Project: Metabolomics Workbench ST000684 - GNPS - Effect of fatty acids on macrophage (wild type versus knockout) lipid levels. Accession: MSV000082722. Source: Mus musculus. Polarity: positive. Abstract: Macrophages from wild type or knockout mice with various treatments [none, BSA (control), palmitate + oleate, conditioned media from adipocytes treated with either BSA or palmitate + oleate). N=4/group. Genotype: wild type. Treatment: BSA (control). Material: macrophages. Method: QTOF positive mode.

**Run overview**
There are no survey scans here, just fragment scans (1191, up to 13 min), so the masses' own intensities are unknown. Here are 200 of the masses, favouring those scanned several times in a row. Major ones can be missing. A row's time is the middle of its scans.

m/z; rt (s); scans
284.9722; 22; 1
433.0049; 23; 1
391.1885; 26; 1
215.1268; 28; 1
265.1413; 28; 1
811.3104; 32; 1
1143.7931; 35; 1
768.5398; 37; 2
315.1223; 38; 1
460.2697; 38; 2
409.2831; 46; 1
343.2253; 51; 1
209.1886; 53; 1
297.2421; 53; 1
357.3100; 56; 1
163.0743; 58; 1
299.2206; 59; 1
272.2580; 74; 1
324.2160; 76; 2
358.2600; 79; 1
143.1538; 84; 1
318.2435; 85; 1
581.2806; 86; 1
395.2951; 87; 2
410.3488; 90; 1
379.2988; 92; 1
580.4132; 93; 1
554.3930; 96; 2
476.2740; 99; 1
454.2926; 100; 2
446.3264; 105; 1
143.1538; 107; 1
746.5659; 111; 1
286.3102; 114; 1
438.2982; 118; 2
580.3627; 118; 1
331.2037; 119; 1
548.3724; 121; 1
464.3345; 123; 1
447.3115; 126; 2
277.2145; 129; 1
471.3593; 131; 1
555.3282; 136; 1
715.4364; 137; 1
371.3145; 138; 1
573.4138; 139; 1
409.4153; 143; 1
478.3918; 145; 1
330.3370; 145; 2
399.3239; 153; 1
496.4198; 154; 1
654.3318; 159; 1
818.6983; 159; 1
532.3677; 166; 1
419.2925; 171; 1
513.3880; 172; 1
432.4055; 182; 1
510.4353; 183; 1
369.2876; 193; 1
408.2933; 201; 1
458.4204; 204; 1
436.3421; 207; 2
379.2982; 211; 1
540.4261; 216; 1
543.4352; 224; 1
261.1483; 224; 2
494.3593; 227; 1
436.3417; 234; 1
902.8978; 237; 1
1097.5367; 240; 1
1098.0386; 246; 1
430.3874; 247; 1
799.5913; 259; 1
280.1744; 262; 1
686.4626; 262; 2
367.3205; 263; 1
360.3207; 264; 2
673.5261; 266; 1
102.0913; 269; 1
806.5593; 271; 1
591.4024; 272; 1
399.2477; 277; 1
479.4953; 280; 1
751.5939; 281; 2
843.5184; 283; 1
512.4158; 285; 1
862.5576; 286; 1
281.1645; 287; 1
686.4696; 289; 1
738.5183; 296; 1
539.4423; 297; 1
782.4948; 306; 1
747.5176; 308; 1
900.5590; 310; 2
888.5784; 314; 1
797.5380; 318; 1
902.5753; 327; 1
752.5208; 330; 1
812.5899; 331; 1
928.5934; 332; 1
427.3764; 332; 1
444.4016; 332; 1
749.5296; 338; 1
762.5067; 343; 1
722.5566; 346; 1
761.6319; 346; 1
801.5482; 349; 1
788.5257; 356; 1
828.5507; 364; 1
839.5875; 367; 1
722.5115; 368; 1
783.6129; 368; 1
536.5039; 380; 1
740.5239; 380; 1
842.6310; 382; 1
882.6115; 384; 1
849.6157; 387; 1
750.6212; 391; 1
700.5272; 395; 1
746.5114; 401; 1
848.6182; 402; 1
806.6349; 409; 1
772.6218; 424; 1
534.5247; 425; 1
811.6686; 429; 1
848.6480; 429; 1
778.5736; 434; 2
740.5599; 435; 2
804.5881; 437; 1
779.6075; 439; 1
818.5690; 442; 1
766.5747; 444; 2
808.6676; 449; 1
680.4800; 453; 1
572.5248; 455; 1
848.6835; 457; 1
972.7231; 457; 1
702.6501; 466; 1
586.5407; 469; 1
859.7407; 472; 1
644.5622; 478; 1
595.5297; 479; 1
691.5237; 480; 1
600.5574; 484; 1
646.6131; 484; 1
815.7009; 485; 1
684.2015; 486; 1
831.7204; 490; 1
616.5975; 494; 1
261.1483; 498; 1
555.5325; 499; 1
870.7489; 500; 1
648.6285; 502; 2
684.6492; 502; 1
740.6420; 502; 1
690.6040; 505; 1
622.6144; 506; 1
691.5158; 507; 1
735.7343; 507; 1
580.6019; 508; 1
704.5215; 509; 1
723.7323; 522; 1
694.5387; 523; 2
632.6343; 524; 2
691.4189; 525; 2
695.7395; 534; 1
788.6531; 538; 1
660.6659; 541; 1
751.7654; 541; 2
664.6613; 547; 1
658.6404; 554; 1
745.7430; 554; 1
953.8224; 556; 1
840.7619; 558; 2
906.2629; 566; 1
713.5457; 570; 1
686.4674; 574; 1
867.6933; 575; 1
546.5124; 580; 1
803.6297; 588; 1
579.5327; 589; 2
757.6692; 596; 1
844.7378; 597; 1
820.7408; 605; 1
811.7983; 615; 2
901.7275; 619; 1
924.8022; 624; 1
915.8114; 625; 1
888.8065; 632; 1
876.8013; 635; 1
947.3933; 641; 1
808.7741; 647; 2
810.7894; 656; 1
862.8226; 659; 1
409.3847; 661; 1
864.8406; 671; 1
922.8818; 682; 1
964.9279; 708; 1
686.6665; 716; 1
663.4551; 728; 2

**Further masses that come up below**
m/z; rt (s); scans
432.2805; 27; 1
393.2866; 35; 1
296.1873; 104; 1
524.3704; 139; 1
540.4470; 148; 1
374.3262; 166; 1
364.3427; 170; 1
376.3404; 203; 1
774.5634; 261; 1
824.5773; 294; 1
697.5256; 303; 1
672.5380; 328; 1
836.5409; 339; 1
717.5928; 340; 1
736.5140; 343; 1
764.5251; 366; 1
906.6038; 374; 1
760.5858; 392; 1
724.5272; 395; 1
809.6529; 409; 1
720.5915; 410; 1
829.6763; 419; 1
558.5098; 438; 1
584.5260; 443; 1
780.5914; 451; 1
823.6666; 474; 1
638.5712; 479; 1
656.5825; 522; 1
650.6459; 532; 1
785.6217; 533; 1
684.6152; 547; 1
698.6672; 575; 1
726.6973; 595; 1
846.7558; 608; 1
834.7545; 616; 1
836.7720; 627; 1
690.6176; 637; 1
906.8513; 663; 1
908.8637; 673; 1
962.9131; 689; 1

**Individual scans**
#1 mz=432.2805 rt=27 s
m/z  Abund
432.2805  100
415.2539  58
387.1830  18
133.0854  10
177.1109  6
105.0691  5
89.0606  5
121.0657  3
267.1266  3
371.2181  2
[M+NH4]+ of C18H38O10, probably Nonaethylene glycol, OCCOCCOCCOCCOCCOCCOCCOCCOCCO. This scan alone may not settle the call.
Peak assignments: 432.2805 precursor | 415.2539 C18H39O10+ (NH3 lost) | 133.0854 C6H13O3+ | 121.0657 C8H9O+ | 105.0691 C8H9+ | 89.0606 C4H9O2+
Chance of each structure for C18H38O10 [M+NH4]+: Nonaethylene glycol, OCCOCCOCCOCCOCCOCCOCCOCCOCCO 0.80 | something else 0.20

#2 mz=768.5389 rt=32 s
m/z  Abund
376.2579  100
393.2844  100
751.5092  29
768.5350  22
Tentatively CC(C)(C)C(=O)Nc1cc(NC(=O)C(C)(C)C)cc(NC(=O)C(C)(C)C)c1 (C21H33N3O3, [2M+NH4]+). Class: Benzene and substituted derivatives. Another ion of the same compound would help confirm this.
Peak assignments: 768.5350 precursor | 751.5092 C42H67N6O6+ (NH3 lost)

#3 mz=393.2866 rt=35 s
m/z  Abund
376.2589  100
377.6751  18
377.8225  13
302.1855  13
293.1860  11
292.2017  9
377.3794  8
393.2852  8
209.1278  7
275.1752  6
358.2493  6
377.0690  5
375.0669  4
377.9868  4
Elutes with scan 2, and the two masses fit one molecule, C21H33N3O3, as [2M+NH4]+ there and [M+NH4]+ here. Tentatively CC(C)(C)C(=O)Nc1cc(NC(=O)C(C)(C)C)cc(NC(=O)C(C)(C)C)c1 (C21H33N3O3, [M+NH4]+). Class: Benzene and substituted derivatives.
Peak assignments: 393.2852 precursor | 376.2589 C21H34N3O3+ (NH3 lost) | 358.2493 C21H32N3O2+ (H2O + NH3 lost) | 293.1860 C16H25N2O3+ (C5H12N2 lost) | 292.2017 C16H26N3O2+ (C5H11NO lost) | 275.1752 C16H23N2O2+ (C5H14N2O lost) | 209.1278 C11H17N2O2+ (C10H20N2O lost)
Chance of each structure for C21H33N3O3 [M+NH4]+: CC(C)(C)C(=O)Nc1cc(NC(=O)C(C)(C)C)cc(NC(=O)C(C)(C)C)c1 0.62 | N-[3,5-bis(2-methylbutanoylamino)phenyl]-2-methylbutanamide, CCC(C)C(=O)Nc1cc(NC(=O)C(C)CC)cc(NC(=O)C(C)CC)c1 0.05 | something else 0.33

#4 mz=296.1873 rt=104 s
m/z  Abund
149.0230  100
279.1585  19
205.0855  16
[M+NH4]+ of C16H22O4; probably Dibutyl phthalate, CCCCOC(=O)c1ccccc1C(=O)OCCCC or a near isomer. Class: Benzene and substituted derivatives.
Peak assignments: 279.1585 C16H23O4+ (NH3 lost) | 149.0230 C8H5O3+
Chance of each structure for C16H22O4 [M+NH4]+: Dibutyl phthalate, CCCCOC(=O)c1ccccc1C(=O)OCCCC 0.45 | Diisobutyl phthalate, CC(C)COC(=O)c1ccccc1C(=O)OCC(C)C 0.03 | something else 0.52

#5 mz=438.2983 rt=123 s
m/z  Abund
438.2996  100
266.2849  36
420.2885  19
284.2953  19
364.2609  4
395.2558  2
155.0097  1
Lipid LPE O-16:1 (C21H44NO6P, [M+H]+), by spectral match. Class: ether lysophosphatidylethanolamine.
Peak assignments: 438.2996 precursor | 420.2885 C21H43NO5P+ (H2O lost) | 364.2609 C18H39NO4P+ (C3H6O2 lost) | 284.2953 C18H38NO+ (C3H7O5P lost) | 266.2849 C18H36N+ (C3H9O6P lost) | 155.0097 C3H8O5P+

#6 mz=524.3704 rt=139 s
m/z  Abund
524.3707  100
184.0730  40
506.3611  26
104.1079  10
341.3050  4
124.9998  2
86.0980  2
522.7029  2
Fragments are those of a lysophosphatidylcholine. Mass fits LPC 18:0, C26H54NO7P, as [M+H]+.
Peak assignments: 524.3707 precursor | 506.3611 C26H53NO6P+ (H2O lost) | 341.3050 C21H41O3+ (C5H14NO4P lost) | 184.0730 C5H15NO4P+ | 124.9998 C2H6O4P+ | 104.1079 C5H14NO+

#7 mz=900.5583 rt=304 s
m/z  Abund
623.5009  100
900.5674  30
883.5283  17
[M+NH4]+ of PI 38:6, C47H79O13P (rule-based lipid annotation). Sum composition; the individual chains are not resolved.
Peak assignments: 900.5674 precursor | 883.5283 C47H80O13P+ (NH3 lost)

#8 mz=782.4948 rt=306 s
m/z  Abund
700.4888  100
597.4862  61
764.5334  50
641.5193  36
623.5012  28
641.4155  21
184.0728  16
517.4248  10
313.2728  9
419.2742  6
[M+H]+ of PS 36:5, C42H72NO10P (rule-based lipid annotation).
Peak assignments: 700.4888 C38H71NO8P+ (C4H2O2 lost) | 641.4155 C35H62O8P+ (C7H11NO2 lost) | 623.5012 C41H67O4+ (CH6NO6P lost) | 517.4248 C33H57O4+ | 419.2742 C32H35+ | 313.2728 C19H37O3+

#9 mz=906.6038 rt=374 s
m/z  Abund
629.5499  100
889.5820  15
Level 3: PI 38:3 | C47H85O13P | [M+NH4]+.
Peak assignments: 889.5820 C47H86O13P+ (NH3 lost) | 629.5499 C41H73O4+

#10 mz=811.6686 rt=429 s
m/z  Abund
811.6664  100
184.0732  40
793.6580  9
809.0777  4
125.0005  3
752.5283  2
SM 42:3;O2, C47H91N2O6P, [M+H]+; sphingomyelin by its class-specific fragments. Only the total of carbons and double bonds is known.
Peak assignments: 811.6664 precursor | 793.6580 C47H90N2O5P+ (H2O lost) | 184.0732 C5H15NO4P+ | 125.0005 C2H6O4P+

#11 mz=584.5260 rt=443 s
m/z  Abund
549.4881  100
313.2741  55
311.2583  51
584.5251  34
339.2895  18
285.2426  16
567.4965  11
Lipid: DG 16:0_16:1 (C35H66O5, [M+NH4]+).
Peak assignments: 584.5251 precursor | 567.4965 C35H67O5+ (NH3 lost) | 549.4881 C35H65O4+ (H2O + NH3 lost) | 339.2895 C21H39O3+ | 313.2741 C19H37O3+ | 311.2583 C19H35O3+ | 285.2426 C17H33O3+

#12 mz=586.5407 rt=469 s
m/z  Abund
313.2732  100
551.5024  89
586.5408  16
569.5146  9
The fragments point to diacylglycerol: DG 16:0_16:0, C35H68O5, [M+NH4]+.
Peak assignments: 586.5408 precursor | 569.5146 C35H69O5+ (NH3 lost) | 551.5024 C35H67O4+ (H2O + NH3 lost) | 313.2732 C19H37O3+

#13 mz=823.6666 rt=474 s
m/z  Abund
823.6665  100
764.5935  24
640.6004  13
[M+Na]+ of SM 41:1;O2, C46H93N2O6P.
Peak assignments: 823.6665 precursor | 764.5935 C43H84NNaO6P+ (C3H9N lost)

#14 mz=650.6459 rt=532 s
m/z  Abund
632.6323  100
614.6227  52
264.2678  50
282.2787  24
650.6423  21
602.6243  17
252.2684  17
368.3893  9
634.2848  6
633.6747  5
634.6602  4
[M+H]+ of Cer 18:1;O2/24:0, C42H83NO3 (rule-based lipid annotation).
Peak assignments: 650.6423 precursor | 632.6323 C42H82NO2+ (H2O lost) | 614.6227 C42H80NO+ (2 H2O lost) | 602.6243 C41H80NO+ (CH4O2 lost) | 368.3893 C24H50NO+ | 282.2787 C18H36NO+ | 264.2678 C18H34N+ | 252.2684 C17H34N+

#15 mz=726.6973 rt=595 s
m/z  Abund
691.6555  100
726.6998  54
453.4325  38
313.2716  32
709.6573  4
The fragments point to diacylglycerol: DG 16:0_26:0, C45H88O5, [M+NH4]+.
Peak assignments: 726.6998 precursor | 453.4325 C29H57O3+

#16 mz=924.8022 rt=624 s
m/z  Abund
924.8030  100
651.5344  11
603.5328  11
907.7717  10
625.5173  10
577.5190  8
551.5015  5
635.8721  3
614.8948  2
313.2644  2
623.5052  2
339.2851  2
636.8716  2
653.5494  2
triacylglycerol; TG 56:6; C59H102O6; [M+NH4]+.
Peak assignments: 924.8030 precursor | 907.7717 C59H103O6+ (NH3 lost) | 653.5494 C43H73O4+ | 651.5344 C43H71O4+ | 625.5173 C41H69O4+ | 623.5052 C41H67O4+ | 603.5328 C39H71O4+ | 577.5190 C37H69O4+ | 551.5015 C35H67O4+

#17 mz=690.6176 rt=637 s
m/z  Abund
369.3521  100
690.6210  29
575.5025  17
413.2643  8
cholesteryl ester; CE 20:4; C47H76O2; [M+NH4]+.
Peak assignments: 690.6210 precursor | 369.3521 C27H45+

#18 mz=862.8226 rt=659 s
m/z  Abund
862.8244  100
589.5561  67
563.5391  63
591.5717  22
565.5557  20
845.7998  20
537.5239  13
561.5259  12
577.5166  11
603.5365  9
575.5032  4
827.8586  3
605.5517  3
C55H104O5, [M+NH4]+: TG O-52:2 or an isomer (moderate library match). Belongs to ether triacylglycerol.
Peak assignments: 862.8244 precursor | 845.7998 C55H105O5+ (NH3 lost) | 589.5561 C39H73O3+ | 577.5166 C37H69O4+ | 565.5557 C37H73O3+ | 563.5391 C37H71O3+ | 561.5259 C37H69O3+

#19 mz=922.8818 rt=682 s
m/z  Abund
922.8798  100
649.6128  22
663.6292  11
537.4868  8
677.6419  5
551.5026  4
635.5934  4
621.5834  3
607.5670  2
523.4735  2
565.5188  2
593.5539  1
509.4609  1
Lipid: TG 55:0 (C58H112O6, [M+NH4]+).
Peak assignments: 922.8798 precursor | 677.6419 C44H85O4+ | 663.6292 C43H83O4+ | 649.6128 C42H81O4+ | 621.5834 C40H77O4+ | 607.5670 C39H75O4+ | 593.5539 C38H73O4+ | 565.5188 C36H69O4+ | 551.5026 C35H67O4+ | 537.4868 C34H65O4+ | 523.4735 C33H63O4+

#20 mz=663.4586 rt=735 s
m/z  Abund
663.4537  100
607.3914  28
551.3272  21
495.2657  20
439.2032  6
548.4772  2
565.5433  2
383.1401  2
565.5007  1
C42H63O4P, seen as [M+H]+. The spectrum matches Tris(2,4-di-tert-butylphenyl)phosphate, CC(C)(C)c1ccc(OP(=O)(Oc2ccc(C(C)(C)C)cc2C(C)(C)C)Oc2ccc(C(C)(C)C)cc2C(C)(C)C)c(C(C)(C)C)c1 (MSI level 2). Class: Organic acids and derivatives / Organic phosphoric acids and derivatives.
Peak assignments: 663.4537 precursor | 607.3914 C38H56O4P+ (C4H8 lost) | 551.3272 C34H48O4P+ (C8H16 lost) | 495.2657 C30H40O4P+ (C12H24 lost) | 439.2032 C26H32O4P+ | 383.1401 C22H24O4P+

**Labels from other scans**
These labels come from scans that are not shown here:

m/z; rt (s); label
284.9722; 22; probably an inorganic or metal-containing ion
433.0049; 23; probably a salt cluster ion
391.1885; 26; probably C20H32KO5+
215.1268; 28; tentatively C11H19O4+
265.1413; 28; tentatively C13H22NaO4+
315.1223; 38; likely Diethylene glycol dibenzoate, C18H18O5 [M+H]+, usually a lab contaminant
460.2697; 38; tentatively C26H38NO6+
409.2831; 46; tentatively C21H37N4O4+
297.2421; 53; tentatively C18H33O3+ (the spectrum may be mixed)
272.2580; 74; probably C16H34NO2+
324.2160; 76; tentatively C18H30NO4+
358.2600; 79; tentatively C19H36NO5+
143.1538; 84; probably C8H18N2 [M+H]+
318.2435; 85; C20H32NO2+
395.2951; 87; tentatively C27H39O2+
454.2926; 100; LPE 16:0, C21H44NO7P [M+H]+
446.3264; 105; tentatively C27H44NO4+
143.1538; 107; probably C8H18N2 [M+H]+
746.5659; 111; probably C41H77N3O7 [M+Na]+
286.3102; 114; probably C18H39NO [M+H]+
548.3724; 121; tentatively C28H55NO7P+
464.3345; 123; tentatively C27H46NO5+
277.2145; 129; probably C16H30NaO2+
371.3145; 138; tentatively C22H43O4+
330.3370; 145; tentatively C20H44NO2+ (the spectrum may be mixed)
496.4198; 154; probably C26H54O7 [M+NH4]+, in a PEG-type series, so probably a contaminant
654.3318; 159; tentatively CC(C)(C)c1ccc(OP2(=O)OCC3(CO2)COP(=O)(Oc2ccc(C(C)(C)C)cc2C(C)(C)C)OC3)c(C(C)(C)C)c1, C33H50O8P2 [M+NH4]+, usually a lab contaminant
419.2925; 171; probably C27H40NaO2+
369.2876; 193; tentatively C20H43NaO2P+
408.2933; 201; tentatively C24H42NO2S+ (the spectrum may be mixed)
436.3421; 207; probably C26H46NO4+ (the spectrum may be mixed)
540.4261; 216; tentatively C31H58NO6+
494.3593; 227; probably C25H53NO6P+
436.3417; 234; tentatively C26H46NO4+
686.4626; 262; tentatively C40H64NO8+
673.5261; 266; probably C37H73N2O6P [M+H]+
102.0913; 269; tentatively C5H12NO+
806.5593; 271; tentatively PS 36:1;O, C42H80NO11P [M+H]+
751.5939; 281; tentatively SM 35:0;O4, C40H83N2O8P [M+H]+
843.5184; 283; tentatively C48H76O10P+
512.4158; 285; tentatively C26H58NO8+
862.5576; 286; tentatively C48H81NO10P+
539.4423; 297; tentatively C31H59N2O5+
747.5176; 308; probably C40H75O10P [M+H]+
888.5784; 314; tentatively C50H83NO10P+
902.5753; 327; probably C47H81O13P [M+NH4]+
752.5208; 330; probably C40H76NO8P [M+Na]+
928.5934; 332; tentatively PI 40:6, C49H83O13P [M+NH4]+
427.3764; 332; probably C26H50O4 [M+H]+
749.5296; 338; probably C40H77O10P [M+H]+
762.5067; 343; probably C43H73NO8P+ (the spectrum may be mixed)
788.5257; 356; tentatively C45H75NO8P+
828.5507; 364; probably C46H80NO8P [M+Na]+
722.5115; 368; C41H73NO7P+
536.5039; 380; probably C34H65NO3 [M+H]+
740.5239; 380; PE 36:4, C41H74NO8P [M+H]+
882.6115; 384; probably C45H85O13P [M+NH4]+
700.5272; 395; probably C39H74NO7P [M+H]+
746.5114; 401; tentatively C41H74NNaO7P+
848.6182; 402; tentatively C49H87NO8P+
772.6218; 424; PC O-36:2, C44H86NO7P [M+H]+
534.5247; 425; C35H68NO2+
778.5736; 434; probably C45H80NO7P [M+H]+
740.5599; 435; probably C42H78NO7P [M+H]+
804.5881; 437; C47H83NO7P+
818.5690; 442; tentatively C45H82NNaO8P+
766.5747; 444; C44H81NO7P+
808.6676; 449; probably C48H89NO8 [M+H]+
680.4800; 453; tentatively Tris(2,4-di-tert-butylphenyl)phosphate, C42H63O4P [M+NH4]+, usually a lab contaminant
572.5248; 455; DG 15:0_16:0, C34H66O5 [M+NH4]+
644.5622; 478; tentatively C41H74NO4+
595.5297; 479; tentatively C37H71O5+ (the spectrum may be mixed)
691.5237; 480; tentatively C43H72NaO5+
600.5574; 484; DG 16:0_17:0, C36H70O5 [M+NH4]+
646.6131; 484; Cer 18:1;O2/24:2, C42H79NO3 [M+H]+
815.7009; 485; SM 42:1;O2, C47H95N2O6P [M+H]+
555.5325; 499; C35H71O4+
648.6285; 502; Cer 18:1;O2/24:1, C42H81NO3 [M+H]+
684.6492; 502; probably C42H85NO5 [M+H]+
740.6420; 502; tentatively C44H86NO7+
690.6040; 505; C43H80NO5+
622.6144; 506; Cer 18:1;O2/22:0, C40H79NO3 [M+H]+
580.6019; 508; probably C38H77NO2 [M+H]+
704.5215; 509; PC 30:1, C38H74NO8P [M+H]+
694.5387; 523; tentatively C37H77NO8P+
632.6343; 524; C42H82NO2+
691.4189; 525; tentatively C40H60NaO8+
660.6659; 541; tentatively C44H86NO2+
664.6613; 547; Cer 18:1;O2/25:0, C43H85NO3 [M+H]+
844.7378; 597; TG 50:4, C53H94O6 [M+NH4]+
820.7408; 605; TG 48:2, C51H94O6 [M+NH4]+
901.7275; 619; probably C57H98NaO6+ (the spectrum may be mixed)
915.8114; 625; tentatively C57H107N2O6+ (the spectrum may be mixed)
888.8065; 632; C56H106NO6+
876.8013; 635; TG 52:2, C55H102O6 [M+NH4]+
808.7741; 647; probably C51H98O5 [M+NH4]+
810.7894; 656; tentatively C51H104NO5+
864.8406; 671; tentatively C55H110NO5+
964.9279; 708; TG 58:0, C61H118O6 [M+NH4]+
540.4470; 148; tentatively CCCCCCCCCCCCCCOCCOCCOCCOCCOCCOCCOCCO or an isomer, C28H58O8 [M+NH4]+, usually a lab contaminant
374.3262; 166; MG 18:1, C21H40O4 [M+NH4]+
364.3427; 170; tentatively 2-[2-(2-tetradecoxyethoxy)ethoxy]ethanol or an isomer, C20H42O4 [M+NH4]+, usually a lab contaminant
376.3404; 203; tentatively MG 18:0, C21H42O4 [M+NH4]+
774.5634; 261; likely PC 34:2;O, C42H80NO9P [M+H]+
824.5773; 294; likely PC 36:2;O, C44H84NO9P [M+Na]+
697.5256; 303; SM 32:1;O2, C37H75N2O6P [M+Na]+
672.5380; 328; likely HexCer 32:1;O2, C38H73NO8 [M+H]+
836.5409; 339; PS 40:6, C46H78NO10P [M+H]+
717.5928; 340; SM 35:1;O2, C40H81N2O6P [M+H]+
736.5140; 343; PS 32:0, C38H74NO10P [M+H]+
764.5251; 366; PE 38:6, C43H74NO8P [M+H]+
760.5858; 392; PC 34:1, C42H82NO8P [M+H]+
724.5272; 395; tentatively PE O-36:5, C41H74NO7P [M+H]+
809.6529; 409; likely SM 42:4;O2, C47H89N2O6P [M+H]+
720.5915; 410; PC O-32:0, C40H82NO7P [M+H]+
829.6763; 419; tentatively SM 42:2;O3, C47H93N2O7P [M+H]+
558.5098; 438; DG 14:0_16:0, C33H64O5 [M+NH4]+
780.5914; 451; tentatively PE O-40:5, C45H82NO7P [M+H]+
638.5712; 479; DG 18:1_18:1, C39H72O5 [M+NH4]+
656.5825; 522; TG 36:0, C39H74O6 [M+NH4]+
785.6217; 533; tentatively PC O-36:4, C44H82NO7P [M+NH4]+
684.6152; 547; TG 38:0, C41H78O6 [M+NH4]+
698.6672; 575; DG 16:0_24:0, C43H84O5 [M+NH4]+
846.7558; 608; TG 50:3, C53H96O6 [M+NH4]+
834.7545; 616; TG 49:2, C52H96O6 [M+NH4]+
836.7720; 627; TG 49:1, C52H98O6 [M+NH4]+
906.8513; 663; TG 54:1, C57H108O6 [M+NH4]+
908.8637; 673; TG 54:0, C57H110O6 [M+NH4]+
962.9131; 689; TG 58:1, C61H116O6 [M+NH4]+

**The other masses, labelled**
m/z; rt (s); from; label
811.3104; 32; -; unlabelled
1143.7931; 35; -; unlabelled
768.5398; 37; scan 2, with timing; probably [2M+NH4]+ of the molecule that gives 393.2866 (C21H33N3O3), usually a lab contaminant
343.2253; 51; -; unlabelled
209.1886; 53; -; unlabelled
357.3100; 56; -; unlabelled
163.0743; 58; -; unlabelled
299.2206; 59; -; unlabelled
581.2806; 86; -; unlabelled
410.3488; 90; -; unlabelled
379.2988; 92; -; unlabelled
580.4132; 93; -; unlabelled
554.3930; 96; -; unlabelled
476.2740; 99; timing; probably [M+Na]+ of the molecule that gives 454.2926 (LPE 16:0)
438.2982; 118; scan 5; putatively LPE O-16:1, C21H44NO6P [M+H]+
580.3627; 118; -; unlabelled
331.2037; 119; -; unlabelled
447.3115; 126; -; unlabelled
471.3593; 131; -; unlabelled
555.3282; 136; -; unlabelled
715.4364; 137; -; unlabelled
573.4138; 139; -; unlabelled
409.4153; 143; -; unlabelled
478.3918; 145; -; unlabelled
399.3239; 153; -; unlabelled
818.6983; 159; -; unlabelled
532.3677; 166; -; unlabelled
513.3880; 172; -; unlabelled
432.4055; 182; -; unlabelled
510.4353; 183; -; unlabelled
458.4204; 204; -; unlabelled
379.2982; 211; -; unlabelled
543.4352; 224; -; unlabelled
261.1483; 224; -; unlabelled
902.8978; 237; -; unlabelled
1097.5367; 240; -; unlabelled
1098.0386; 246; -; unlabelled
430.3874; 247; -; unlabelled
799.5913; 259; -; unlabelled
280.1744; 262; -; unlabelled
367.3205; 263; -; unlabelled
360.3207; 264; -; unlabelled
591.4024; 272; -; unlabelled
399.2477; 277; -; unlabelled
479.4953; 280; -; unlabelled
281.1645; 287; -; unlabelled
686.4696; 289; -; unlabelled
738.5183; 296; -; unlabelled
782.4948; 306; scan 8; PS 36:5, C42H72NO10P [M+H]+
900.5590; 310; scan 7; PI 38:6, C47H79O13P [M+NH4]+
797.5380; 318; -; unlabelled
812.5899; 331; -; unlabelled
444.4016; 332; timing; probably [M+NH4]+ of the molecule that gives 427.3764 (C26H50O4)
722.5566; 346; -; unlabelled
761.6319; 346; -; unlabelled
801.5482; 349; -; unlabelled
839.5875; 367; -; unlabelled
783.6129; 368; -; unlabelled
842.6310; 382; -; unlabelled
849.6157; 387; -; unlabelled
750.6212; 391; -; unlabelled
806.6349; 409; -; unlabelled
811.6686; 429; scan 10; SM 42:3;O2, C47H91N2O6P [M+H]+
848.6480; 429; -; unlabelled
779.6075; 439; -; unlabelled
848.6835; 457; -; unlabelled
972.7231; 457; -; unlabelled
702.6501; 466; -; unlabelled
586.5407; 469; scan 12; DG 16:0_16:0, C35H68O5 [M+NH4]+
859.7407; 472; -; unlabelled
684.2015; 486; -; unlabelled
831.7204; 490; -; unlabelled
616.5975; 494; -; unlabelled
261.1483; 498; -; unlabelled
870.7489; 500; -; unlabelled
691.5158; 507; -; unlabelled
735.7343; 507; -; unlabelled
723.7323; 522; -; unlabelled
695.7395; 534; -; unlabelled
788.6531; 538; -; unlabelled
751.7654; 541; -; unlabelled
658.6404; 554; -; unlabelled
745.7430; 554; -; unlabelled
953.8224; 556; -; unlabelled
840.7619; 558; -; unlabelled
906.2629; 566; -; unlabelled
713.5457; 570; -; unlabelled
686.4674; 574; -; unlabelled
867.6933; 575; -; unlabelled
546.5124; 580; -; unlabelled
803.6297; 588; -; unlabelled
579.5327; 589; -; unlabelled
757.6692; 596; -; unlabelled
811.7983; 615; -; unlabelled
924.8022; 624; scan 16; TG 56:6, C59H102O6 [M+NH4]+
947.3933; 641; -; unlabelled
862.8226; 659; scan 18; tentatively TG O-52:2 or an isomer, C55H104O5 [M+NH4]+
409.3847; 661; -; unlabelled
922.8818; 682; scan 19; TG 55:0, C58H112O6 [M+NH4]+
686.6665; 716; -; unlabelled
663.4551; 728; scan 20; putatively Tris(2,4-di-tert-butylphenyl)phosphate, C42H63O4P [M+H]+, usually a lab contaminant
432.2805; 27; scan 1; likely Nonaethylene glycol, C18H38O10 [M+NH4]+, usually a lab contaminant
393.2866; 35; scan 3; tentatively CC(C)(C)C(=O)Nc1cc(NC(=O)C(C)(C)C)cc(NC(=O)C(C)(C)C)c1, C21H33N3O3 [M+NH4]+, usually a lab contaminant
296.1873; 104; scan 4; likely Dibutyl phthalate or an isomer, C16H22O4 [M+NH4]+, usually a lab contaminant
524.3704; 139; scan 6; LPC 18:0, C26H54NO7P [M+H]+
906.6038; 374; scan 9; PI 38:3, C47H85O13P [M+NH4]+
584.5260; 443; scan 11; DG 16:0_16:1, C35H66O5 [M+NH4]+
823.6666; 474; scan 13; SM 41:1;O2, C46H93N2O6P [M+Na]+
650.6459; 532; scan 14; Cer 18:1;O2/24:0, C42H83NO3 [M+H]+
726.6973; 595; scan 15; DG 16:0_26:0, C45H88O5 [M+NH4]+
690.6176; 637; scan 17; CE 20:4, C47H76O2 [M+NH4]+

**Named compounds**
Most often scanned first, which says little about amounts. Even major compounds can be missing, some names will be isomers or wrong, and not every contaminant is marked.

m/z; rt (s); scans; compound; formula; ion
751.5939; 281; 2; tentatively SM 35:0;O4; C40H83N2O8P; [M+H]+
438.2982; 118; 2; putatively LPE O-16:1; C21H44NO6P; [M+H]+
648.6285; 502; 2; Cer 18:1;O2/24:1; C42H81NO3; [M+H]+
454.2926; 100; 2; LPE 16:0; C21H44NO7P; [M+H]+
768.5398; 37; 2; tentatively CC(C)(C)C(=O)Nc1cc(NC(=O)C(C)(C)C)cc(NC(=O)C(C)(C)C)c1, usually a lab contaminant; C21H33N3O3; probably [2M+NH4]+
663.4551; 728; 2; putatively Tris(2,4-di-tert-butylphenyl)phosphate, usually a lab contaminant; C42H63O4P; [M+H]+
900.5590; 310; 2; PI 38:6; C47H79O13P; [M+NH4]+
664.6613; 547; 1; Cer 18:1;O2/25:0; C43H85NO3; [M+H]+
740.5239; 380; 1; PE 36:4; C41H74NO8P; [M+H]+
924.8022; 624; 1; TG 56:6; C59H102O6; [M+NH4]+
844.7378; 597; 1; TG 50:4; C53H94O6; [M+NH4]+
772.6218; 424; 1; PC O-36:2; C44H86NO7P; [M+H]+
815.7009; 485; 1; SM 42:1;O2; C47H95N2O6P; [M+H]+
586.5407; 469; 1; DG 16:0_16:0; C35H68O5; [M+NH4]+
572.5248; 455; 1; DG 15:0_16:0; C34H66O5; [M+NH4]+
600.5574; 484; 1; DG 16:0_17:0; C36H70O5; [M+NH4]+
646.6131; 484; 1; Cer 18:1;O2/24:2; C42H79NO3; [M+H]+
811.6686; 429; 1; SM 42:3;O2; C47H91N2O6P; [M+H]+
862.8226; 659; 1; tentatively TG O-52:2 or an isomer; C55H104O5; [M+NH4]+
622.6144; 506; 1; Cer 18:1;O2/22:0; C40H79NO3; [M+H]+
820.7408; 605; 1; TG 48:2; C51H94O6; [M+NH4]+
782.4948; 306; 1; PS 36:5; C42H72NO10P; [M+H]+
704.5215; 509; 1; PC 30:1; C38H74NO8P; [M+H]+
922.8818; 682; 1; TG 55:0; C58H112O6; [M+NH4]+
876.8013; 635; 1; TG 52:2; C55H102O6; [M+NH4]+
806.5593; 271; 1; tentatively PS 36:1;O; C42H80NO11P; [M+H]+
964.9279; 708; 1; TG 58:0; C61H118O6; [M+NH4]+
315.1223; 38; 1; likely Diethylene glycol dibenzoate, usually a lab contaminant; C18H18O5; [M+H]+
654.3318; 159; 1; tentatively CC(C)(C)c1ccc(OP2(=O)OCC3(CO2)COP(=O)(Oc2ccc(C(C)(C)C)cc2C(C)(C)C)OC3)c(C(C)(C)C)c1, usually a lab contaminant; C33H50O8P2; [M+NH4]+
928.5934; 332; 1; tentatively PI 40:6; C49H83O13P; [M+NH4]+
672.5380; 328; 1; likely HexCer 32:1;O2; C38H73NO8; [M+H]+
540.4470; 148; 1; tentatively CCCCCCCCCCCCCCOCCOCCOCCOCCOCCOCCOCCO or an isomer, usually a lab contaminant; C28H58O8; [M+NH4]+
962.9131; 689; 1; TG 58:1; C61H116O6; [M+NH4]+
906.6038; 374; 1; PI 38:3; C47H85O13P; [M+NH4]+
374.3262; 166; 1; MG 18:1; C21H40O4; [M+NH4]+
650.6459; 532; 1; Cer 18:1;O2/24:0; C42H83NO3; [M+H]+
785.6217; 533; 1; tentatively PC O-36:4; C44H82NO7P; [M+NH4]+
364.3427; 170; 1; tentatively 2-[2-(2-tetradecoxyethoxy)ethoxy]ethanol or an isomer, usually a lab contaminant; C20H42O4; [M+NH4]+
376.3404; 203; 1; tentatively MG 18:0; C21H42O4; [M+NH4]+
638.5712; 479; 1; DG 18:1_18:1; C39H72O5; [M+NH4]+
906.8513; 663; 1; TG 54:1; C57H108O6; [M+NH4]+
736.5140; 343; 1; PS 32:0; C38H74NO10P; [M+H]+
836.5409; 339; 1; PS 40:6; C46H78NO10P; [M+H]+
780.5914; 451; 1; tentatively PE O-40:5; C45H82NO7P; [M+H]+
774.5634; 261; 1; likely PC 34:2;O; C42H80NO9P; [M+H]+
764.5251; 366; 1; PE 38:6; C43H74NO8P; [M+H]+
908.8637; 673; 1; TG 54:0; C57H110O6; [M+NH4]+
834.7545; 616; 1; TG 49:2; C52H96O6; [M+NH4]+
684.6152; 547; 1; TG 38:0; C41H78O6; [M+NH4]+
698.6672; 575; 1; DG 16:0_24:0; C43H84O5; [M+NH4]+
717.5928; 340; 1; SM 35:1;O2; C40H81N2O6P; [M+H]+
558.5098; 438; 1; DG 14:0_16:0; C33H64O5; [M+NH4]+
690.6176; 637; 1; CE 20:4; C47H76O2; [M+NH4]+
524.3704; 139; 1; LPC 18:0; C26H54NO7P; [M+H]+
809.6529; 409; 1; likely SM 42:4;O2; C47H89N2O6P; [M+H]+
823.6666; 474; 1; SM 41:1;O2; C46H93N2O6P; [M+Na]+
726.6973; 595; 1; DG 16:0_26:0; C45H88O5; [M+NH4]+
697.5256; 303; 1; SM 32:1;O2; C37H75N2O6P; [M+Na]+
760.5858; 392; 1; PC 34:1; C42H82NO8P; [M+H]+
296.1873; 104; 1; likely Dibutyl phthalate or an isomer, usually a lab contaminant; C16H22O4; [M+NH4]+
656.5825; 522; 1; TG 36:0; C39H74O6; [M+NH4]+
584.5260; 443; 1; DG 16:0_16:1; C35H66O5; [M+NH4]+
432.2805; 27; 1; likely Nonaethylene glycol, usually a lab contaminant; C18H38O10; [M+NH4]+
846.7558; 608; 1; TG 50:3; C53H96O6; [M+NH4]+
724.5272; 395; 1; tentatively PE O-36:5; C41H74NO7P; [M+H]+
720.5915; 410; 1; PC O-32:0; C40H82NO7P; [M+H]+
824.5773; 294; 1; likely PC 36:2;O; C44H84NO9P; [M+Na]+
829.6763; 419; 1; tentatively SM 42:2;O3; C47H93N2O7P; [M+H]+
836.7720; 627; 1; TG 49:1; C52H98O6; [M+NH4]+